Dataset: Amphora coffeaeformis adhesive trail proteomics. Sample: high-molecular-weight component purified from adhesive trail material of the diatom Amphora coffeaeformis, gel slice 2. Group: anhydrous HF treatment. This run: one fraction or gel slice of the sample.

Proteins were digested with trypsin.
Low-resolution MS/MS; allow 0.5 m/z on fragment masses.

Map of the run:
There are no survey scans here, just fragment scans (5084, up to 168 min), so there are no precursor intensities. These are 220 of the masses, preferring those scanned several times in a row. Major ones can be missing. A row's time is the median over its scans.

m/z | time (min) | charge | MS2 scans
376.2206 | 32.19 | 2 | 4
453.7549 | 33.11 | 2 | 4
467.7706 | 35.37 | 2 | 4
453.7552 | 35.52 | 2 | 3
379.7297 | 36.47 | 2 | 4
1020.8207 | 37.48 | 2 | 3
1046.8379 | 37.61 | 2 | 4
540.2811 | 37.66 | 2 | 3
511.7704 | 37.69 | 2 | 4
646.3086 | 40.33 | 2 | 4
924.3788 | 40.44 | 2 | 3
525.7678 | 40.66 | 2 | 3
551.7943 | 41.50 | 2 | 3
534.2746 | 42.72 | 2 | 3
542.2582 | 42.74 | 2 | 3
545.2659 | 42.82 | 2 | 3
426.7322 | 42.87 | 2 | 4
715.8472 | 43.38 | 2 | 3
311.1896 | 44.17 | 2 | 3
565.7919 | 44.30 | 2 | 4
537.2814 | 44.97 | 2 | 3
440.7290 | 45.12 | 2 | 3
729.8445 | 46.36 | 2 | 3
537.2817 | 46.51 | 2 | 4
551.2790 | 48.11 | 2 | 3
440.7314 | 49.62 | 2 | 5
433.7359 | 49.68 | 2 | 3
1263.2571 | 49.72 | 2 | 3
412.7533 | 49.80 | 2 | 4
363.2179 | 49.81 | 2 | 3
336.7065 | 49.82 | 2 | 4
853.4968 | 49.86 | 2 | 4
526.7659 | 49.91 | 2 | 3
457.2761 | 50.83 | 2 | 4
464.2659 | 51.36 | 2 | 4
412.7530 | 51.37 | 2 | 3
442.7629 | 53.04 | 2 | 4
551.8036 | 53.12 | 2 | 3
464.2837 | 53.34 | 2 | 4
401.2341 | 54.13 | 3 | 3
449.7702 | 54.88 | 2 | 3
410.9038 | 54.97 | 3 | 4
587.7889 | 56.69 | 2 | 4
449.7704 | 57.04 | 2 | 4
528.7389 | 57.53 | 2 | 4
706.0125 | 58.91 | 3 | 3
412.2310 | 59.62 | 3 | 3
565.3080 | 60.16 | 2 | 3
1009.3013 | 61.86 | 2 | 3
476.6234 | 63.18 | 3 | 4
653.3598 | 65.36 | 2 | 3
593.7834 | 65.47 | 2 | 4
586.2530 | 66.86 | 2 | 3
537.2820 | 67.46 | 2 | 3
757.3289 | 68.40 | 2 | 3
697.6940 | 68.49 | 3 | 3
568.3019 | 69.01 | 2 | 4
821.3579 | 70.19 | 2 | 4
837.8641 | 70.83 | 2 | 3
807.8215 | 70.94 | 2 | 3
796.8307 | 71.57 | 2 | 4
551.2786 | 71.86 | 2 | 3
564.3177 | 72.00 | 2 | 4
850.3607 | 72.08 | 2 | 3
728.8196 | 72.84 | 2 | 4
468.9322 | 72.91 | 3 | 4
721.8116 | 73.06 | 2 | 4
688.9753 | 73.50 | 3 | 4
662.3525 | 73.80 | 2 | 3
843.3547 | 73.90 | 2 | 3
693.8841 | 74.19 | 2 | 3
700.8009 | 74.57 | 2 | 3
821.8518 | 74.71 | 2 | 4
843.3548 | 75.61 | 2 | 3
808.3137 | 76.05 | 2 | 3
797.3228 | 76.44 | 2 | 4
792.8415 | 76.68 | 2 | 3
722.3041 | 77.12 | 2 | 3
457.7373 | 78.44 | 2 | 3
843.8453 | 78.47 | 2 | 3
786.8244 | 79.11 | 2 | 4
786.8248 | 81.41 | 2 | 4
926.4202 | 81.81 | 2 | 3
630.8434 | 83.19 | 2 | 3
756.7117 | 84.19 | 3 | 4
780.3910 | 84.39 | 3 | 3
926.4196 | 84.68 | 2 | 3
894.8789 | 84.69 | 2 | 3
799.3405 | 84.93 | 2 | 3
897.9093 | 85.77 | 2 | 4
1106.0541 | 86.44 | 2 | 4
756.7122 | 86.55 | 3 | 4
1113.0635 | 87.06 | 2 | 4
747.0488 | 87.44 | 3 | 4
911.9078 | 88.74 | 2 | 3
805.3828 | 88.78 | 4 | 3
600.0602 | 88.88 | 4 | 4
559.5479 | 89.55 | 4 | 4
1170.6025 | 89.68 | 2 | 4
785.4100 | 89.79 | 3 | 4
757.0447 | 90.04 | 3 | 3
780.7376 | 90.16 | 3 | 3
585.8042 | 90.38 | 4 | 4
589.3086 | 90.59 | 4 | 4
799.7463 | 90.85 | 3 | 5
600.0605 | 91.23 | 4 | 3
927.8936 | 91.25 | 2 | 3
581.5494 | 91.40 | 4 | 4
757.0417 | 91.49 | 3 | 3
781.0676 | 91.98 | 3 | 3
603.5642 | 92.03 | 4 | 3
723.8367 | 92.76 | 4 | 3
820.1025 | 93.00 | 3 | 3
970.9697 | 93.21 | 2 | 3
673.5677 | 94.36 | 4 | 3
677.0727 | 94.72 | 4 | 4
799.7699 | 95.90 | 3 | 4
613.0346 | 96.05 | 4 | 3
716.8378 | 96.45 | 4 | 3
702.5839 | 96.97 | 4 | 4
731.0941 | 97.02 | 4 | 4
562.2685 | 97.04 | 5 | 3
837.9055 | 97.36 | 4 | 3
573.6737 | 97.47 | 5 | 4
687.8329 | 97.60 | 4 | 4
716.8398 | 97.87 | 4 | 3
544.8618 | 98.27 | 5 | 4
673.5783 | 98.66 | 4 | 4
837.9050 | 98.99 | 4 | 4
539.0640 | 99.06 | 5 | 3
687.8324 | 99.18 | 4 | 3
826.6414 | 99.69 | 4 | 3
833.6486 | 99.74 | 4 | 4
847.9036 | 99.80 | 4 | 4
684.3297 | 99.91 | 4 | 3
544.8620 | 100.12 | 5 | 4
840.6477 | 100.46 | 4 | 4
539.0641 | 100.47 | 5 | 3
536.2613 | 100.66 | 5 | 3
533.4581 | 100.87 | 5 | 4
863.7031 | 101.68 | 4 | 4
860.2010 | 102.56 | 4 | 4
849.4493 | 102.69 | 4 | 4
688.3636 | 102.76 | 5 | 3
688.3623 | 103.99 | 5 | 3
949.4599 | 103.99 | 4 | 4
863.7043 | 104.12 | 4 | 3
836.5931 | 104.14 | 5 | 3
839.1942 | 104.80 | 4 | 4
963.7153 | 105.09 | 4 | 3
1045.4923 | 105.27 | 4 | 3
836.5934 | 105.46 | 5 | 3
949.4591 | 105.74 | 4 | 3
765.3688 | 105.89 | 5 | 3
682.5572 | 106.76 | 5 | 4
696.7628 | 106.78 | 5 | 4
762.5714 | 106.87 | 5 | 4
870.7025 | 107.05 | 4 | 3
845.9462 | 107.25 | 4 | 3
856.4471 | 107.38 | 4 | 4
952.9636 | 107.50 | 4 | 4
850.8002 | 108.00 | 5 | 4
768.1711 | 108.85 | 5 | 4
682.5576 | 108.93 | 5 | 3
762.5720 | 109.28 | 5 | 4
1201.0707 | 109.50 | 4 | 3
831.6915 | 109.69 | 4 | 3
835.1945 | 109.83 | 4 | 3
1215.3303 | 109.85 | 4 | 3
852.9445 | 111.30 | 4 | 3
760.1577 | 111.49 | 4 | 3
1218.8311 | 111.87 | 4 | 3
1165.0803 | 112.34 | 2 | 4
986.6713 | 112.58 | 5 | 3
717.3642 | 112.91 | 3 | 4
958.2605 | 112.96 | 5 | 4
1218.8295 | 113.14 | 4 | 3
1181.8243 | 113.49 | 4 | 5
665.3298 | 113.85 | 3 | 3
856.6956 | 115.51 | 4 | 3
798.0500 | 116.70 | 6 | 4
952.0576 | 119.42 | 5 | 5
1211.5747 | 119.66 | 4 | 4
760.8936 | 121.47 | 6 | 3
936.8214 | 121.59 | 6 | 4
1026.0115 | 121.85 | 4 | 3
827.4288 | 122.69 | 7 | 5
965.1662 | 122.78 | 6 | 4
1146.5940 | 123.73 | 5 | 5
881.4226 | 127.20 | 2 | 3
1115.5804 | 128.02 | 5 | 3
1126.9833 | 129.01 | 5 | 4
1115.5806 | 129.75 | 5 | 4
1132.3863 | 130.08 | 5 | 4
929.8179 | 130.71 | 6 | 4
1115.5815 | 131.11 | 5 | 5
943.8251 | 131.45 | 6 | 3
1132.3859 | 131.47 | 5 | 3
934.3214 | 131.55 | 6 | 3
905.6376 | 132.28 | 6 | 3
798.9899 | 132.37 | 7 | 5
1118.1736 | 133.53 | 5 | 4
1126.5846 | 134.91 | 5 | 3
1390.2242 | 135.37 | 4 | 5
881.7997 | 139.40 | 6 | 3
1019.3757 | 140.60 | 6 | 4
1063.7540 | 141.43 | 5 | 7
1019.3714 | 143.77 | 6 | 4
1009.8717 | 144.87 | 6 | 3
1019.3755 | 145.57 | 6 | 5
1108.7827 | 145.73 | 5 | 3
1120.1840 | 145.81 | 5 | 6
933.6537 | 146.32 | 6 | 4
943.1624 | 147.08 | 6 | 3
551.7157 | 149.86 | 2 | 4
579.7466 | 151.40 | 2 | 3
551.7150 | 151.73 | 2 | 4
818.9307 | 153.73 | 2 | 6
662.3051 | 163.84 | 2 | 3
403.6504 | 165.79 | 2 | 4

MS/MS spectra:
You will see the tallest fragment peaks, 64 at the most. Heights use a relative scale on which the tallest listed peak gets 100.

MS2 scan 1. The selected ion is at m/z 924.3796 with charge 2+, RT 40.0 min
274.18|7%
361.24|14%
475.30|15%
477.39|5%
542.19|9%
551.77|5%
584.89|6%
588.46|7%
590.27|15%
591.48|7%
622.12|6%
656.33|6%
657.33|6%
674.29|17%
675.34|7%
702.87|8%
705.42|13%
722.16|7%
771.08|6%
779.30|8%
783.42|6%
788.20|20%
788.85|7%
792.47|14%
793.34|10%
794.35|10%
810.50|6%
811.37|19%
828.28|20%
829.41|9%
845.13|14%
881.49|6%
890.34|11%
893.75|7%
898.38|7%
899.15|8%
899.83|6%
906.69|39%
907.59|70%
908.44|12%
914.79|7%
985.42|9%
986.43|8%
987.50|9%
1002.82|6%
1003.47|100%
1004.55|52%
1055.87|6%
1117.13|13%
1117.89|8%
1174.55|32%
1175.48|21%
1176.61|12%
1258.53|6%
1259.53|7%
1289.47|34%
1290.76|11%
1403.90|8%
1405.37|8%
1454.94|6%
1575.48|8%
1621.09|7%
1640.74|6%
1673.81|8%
Proposed peptides:
1. C[+57.0215]LGNNN[+0.9840]GNPNSDDNSVR (very strong, 98%)
Fragment assignments:
y3+: 361.24
y4+: 475.30
y5+: 590.27
y6+: 705.42
y7+: 792.47
y8+: 906.69
y9+: 1003.47
y11+: 1174.55
y12+: 1289.47
y13+: 1403.90
y15++: 788.20
b6+: 674.29
b12+: 1258.53
b16+: 1673.81
y9-H2O+: 985.42
b5-NH3+: 542.19
b6-H2O+: 656.33
b8-NH3+: 828.28
b6+ iso1: 675.34
b8-NH3+ iso1: 829.41
y9+ iso1: 1004.55
y11+ iso1: 1175.48

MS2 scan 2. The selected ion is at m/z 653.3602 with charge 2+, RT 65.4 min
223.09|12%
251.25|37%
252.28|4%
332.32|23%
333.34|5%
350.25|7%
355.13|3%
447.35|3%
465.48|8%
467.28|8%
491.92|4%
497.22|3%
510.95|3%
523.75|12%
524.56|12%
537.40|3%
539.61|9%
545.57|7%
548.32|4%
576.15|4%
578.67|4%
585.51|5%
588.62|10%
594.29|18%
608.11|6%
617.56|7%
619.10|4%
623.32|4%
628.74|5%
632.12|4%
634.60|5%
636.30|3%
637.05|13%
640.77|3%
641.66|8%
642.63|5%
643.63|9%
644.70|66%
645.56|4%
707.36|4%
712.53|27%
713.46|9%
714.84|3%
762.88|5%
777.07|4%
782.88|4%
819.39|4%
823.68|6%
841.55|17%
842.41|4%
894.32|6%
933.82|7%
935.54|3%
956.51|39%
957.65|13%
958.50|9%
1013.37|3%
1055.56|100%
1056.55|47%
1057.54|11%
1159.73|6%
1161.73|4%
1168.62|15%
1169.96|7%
Proposed peptides:
1. HLVDEPQNLIK (very strong, 99%)
Fragment assignments:
y6+: 712.53
y7+: 841.55
y8+: 956.51
y9+: 1055.56
y10+: 1168.62
b2+: 251.25
b3+: 350.25
b4+: 465.48
b5+: 594.29
b7+: 819.39
b9++: 523.75
b10+: 1159.73
b3-H2O+: 332.32
b4-H2O+: 447.35
a2+: 223.09
p-H2O++: 644.70
y6+ iso1: 713.46
y7+ iso1: 842.41
y8+ iso1: 957.65
y9+ iso1: 1056.55

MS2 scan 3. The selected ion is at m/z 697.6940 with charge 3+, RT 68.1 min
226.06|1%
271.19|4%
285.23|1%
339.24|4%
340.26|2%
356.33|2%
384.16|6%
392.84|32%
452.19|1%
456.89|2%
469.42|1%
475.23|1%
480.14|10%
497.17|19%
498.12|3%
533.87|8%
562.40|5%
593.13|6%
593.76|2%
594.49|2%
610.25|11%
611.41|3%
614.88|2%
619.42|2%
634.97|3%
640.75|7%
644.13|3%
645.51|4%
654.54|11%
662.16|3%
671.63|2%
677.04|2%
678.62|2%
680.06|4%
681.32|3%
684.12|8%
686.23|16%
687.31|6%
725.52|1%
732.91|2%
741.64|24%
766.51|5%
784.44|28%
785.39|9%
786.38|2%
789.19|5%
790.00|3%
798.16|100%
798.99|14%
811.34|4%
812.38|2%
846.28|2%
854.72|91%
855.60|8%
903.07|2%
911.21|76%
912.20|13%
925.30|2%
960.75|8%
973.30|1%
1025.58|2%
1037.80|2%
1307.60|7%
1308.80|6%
Proposed peptides:
1. GNVLIIDENGPGKPPDDNVK (very strong, 99%)
Fragment assignments:
y7+: 784.44
y7++: 392.84
y10++: 533.87
y13++: 684.12
y14++: 741.64
y15++: 798.16
y16++: 854.72
y17++: 911.21
y18++: 960.75
y18+++: 640.75
b3+: 271.19
b4+: 384.16
b5+: 497.17
b6+: 610.25
b13+: 1307.60
b13++: 654.54
b5-NH3+: 480.14
b13-H2O++: 645.51
b5+ iso1: 498.12
b6+ iso1: 611.41
y7+ iso1: 785.39

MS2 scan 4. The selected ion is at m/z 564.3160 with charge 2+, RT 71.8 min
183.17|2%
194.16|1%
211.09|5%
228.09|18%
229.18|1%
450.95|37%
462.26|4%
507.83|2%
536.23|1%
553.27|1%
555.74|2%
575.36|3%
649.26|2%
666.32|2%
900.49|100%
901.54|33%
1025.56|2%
Proposed peptides:
1. LNPDLLEVSK (strong, 90%)
Fragment assignments:
y4+: 462.26
y5+: 575.36
y8+: 900.49
y8++: 450.95
b2+: 228.09
b5+: 553.27
b6+: 666.32
b2-NH3+: 211.09
b5-NH3+: 536.23
y8+ iso1: 901.54

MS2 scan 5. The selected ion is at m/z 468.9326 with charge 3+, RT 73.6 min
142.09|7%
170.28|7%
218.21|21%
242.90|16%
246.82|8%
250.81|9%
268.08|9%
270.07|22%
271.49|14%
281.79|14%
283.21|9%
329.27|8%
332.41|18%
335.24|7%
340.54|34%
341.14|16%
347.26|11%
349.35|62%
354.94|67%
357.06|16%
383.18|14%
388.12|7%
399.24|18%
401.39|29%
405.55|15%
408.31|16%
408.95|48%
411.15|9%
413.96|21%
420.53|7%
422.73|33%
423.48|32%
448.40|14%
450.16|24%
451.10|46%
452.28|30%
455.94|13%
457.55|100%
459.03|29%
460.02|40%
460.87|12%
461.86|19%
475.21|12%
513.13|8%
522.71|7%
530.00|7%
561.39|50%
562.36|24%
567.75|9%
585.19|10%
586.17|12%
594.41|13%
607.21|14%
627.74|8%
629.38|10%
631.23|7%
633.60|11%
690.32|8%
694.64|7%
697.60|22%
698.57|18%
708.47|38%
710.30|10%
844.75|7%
Proposed peptides:
1. LRELGQFTIEAK (very strong, 99%)
Fragment assignments:
y2+: 218.21
y3+: 347.26
y5+: 561.39
y6+: 708.47
y6++: 354.94
b3+: 399.24
b6++: 349.35
b7++: 422.73
b9++: 530.00
b10++: 594.41
y3-H2O+: 329.27
b7-H2O++: 413.96
y5+ iso1: 562.36

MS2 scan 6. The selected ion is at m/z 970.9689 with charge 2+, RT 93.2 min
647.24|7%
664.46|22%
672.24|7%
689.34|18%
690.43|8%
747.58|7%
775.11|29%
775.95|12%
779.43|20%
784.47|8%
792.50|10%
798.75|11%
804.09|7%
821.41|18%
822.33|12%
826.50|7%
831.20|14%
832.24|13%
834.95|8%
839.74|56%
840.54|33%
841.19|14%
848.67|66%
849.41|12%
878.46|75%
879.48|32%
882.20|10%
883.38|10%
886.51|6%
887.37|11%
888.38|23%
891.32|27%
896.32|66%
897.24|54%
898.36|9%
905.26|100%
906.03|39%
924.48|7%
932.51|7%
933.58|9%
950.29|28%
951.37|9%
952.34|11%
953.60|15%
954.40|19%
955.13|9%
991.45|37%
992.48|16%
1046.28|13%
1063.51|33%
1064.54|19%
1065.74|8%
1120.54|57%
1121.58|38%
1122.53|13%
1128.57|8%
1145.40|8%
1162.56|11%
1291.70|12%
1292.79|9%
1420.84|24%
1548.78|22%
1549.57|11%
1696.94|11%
Proposed peptides:
1. LGEHNIDVLEGNEQFIN (very strong, 99%)
Fragment assignments:
y7+: 821.41
y9+: 1063.51
y10+: 1162.56
b6+: 664.46
b7+: 779.43
b8+: 878.46
b9+: 991.45
b10+: 1120.54
b12+: 1291.70
b13+: 1420.84
b14+: 1548.78
b14++: 775.11
b15++: 848.67
y8-H2O+: 932.51
b6-NH3+: 647.24
y7+ iso1: 822.33
b8+ iso1: 879.48
b9+ iso1: 992.48
y9+ iso1: 1064.54
b10+ iso1: 1121.58
b12+ iso1: 1292.79

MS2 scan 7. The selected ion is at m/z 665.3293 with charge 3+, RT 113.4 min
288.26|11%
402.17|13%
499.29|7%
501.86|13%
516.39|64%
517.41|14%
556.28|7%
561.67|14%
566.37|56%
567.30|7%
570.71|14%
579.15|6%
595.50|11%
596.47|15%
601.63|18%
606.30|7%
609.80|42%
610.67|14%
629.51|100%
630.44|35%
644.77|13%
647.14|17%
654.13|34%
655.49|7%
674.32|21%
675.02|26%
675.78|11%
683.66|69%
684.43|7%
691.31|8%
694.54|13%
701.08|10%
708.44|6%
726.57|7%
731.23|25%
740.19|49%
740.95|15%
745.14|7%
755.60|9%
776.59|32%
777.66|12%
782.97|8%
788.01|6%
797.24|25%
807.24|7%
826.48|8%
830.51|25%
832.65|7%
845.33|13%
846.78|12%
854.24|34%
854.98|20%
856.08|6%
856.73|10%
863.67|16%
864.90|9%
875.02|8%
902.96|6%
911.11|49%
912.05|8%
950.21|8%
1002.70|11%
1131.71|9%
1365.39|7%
Proposed peptides:
1. THNLEPYFESFINNLR (very strong, 99%)
Fragment assignments:
y2+: 288.26
y4+: 516.39
y5+: 629.51
y6+: 776.59
y7+: 863.67
y9++: 570.71
b5+: 595.50
b8+: 1002.70
b8++: 501.86
b9+: 1131.71
b9++: 566.37
b10++: 609.80
b11++: 683.66
b12++: 740.19
b13++: 797.24
b14++: 854.24
y4-NH3+: 499.29
b13-H2O++: 788.01
y4+ iso1: 517.41
y5+ iso1: 630.44
y6+ iso1: 777.66

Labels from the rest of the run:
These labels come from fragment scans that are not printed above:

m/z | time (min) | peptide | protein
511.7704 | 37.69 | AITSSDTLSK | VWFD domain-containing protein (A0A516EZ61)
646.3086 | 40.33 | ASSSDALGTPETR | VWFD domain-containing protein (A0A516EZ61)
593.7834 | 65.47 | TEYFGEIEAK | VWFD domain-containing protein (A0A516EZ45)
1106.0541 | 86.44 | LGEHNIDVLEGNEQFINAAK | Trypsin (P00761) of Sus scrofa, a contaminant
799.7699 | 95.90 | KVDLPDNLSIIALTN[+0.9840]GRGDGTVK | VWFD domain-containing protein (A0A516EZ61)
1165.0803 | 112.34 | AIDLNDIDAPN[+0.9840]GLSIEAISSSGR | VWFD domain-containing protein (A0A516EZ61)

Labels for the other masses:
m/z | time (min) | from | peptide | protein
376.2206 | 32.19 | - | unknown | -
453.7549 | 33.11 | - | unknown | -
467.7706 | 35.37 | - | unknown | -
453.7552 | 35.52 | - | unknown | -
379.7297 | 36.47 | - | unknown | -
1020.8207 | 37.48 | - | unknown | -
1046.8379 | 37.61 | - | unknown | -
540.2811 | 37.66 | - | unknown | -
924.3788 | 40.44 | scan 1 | C[+57.0215]LGNNN[+0.9840]GNPNSDDNSVR | VWFD domain-containing protein (A0A516EZ46)
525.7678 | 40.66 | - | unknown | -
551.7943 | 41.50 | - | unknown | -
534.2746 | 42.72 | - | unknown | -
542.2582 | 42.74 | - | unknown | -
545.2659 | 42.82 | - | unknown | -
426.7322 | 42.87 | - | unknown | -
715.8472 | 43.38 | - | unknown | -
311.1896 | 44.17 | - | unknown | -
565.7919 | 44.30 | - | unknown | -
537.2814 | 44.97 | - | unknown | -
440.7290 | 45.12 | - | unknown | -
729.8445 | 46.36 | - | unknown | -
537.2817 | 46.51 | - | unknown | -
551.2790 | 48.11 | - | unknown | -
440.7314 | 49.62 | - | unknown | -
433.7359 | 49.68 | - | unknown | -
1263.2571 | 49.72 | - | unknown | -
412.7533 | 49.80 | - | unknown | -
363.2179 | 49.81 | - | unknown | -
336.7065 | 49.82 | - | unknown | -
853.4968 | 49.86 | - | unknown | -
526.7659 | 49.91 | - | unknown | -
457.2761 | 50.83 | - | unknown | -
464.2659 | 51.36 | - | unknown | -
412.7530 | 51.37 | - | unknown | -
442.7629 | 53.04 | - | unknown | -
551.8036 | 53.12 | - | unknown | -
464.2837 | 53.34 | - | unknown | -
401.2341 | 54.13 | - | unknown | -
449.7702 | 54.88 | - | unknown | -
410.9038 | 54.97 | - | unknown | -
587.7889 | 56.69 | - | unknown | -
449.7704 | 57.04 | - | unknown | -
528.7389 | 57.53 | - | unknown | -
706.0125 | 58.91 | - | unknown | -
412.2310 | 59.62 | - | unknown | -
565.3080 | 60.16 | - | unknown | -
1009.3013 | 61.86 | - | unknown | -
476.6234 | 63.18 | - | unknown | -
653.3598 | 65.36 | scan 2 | HLVDEPQNLIK | ALB of Bos taurus, a contaminant
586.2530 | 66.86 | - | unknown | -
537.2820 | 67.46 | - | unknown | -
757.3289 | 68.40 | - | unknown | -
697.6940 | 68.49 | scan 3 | GNVLIIDENGPGKPPDDNVK | VWFD domain-containing protein (A0A516EZ43)
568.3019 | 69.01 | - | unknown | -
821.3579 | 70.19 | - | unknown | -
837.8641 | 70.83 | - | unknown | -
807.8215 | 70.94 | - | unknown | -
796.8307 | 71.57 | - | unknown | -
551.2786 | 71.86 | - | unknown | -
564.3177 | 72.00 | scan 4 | LNPDLLEVSK | VWFD domain-containing protein (A0A516EZ45)
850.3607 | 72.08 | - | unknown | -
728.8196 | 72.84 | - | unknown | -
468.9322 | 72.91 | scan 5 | LRELGQFTIEAK | VWFD domain-containing protein (A0A516EZ61)
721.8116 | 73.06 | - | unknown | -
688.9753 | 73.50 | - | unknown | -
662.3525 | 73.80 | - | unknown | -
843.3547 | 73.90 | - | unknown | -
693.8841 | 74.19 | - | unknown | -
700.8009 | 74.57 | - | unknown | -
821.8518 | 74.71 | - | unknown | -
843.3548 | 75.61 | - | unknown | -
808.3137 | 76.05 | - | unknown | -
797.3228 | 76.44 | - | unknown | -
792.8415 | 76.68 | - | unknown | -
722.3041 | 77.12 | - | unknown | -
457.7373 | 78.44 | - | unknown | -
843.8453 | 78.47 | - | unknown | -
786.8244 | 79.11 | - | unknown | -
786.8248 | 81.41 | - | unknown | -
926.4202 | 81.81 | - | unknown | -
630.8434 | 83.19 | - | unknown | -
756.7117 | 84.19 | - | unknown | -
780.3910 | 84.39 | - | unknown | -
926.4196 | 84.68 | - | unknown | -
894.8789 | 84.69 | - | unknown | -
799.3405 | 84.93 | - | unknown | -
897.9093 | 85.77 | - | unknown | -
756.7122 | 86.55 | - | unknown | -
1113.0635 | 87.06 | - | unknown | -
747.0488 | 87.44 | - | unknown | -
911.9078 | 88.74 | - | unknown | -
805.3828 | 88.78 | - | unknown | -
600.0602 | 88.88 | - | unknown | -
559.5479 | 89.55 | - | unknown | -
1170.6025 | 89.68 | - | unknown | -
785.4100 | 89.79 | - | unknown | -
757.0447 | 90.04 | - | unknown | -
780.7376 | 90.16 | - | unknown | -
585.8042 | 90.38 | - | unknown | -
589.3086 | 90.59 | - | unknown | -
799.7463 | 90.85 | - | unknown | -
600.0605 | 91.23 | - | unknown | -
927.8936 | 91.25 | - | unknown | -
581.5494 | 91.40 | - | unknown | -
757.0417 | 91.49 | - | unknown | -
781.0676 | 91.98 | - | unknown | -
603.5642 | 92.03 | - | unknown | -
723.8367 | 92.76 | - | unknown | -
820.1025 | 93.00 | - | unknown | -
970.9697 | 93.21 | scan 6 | LGEHNIDVLEGNEQFIN | Trypsin (P00761) of Sus scrofa, a contaminant
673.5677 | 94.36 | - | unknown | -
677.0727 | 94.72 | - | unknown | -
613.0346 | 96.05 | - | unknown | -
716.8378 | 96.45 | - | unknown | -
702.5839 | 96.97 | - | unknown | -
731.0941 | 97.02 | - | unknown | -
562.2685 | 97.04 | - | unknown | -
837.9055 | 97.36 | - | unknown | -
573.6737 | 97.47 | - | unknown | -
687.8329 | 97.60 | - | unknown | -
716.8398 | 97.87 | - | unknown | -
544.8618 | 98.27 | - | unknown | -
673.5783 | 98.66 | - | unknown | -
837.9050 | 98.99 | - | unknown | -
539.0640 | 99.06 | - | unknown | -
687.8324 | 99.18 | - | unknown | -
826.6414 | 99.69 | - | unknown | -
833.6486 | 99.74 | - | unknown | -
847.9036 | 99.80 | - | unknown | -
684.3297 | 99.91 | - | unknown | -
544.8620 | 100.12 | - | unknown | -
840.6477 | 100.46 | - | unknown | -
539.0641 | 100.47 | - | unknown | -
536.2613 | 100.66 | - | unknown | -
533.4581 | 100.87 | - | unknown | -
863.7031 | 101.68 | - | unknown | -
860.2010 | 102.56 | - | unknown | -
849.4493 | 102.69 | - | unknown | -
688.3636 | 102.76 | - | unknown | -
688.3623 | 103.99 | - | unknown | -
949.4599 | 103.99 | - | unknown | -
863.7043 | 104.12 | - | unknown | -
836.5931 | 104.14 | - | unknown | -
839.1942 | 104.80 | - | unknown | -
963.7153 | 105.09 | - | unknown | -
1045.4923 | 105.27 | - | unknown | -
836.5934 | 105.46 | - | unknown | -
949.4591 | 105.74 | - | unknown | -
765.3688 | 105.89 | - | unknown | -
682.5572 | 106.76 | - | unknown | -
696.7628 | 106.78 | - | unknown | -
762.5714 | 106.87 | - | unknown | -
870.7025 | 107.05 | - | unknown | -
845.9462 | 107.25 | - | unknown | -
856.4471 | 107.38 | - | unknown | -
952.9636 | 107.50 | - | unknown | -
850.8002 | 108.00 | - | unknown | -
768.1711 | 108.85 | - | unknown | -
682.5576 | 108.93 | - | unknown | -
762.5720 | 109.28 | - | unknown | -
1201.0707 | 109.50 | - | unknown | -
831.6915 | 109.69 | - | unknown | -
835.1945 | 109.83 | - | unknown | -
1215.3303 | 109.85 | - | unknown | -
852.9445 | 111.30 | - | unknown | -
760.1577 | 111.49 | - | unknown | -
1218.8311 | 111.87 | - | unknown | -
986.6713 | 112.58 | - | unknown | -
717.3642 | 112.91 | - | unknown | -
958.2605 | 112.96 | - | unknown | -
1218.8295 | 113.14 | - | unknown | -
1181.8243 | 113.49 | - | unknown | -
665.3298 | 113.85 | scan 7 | THNLEPYFESFINNLR | KRT1 of Homo sapiens (or a close relative), a contaminant
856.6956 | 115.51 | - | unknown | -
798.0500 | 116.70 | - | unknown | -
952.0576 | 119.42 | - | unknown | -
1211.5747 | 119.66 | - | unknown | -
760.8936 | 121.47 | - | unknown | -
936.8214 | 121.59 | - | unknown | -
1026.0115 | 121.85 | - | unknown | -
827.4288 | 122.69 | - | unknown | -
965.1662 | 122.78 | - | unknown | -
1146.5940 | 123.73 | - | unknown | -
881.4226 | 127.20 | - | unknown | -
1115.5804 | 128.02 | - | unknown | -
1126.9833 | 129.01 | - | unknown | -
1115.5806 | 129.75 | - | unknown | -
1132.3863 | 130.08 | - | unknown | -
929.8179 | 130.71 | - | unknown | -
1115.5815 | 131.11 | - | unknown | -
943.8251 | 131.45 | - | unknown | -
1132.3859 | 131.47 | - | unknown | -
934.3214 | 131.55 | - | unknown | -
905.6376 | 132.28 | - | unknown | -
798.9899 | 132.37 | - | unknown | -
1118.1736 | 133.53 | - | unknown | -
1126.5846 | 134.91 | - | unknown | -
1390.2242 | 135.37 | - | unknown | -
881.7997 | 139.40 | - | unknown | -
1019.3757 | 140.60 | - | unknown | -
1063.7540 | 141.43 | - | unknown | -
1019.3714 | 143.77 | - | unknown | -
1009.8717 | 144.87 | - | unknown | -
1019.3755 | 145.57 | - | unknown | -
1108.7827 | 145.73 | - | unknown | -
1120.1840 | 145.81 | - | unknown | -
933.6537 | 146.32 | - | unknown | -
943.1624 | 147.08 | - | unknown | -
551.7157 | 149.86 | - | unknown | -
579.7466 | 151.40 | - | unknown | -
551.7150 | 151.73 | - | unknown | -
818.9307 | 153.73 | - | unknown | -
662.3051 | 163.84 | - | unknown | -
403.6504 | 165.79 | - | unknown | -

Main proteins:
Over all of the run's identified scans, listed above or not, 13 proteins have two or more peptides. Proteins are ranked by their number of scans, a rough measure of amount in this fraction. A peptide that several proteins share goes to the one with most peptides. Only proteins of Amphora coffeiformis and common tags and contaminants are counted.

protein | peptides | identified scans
Trypsin (P00761, Sus scrofa), a common contaminant | 12 | 40
VWFD domain-containing protein (A0A516EZ61) | 12 | 25
Keratin, type II cytoskeletal 1 (KRT1, P04264, Homo sapiens), a common contaminant | 14 | 22
Keratin, type I cytoskeletal 10 (KRT10, P13645, Homo sapiens), a common contaminant | 12 | 16
VWFD domain-containing protein (A0A516EZ45) | 4 | 13
VWFD domain-containing protein (A0A516EZ43) | 4 | 12
Keratin, type II cytoskeletal 2 epidermal (KRT2, P35908, Homo sapiens), a common contaminant | 10 | 11
Albumin (ALB, P02769, Bos taurus), a common contaminant | 5 | 11
Keratin, type I cytoskeletal 9 (KRT9, P35527, Homo sapiens), a common contaminant | 8 | 10
VWFD domain-containing protein (A0A516EZ46) | 6 | 9
Uncharacterized protein (A0A516EZ42) | 4 | 6
ATP synthase subunit beta (ACOF00016_LOCUS10512, A0A7S3P4X2) | 2 | 3
Heat shock protein 70 (ACOF00016_LOCUS4304, A0A7S3KZX9) | 2 | 2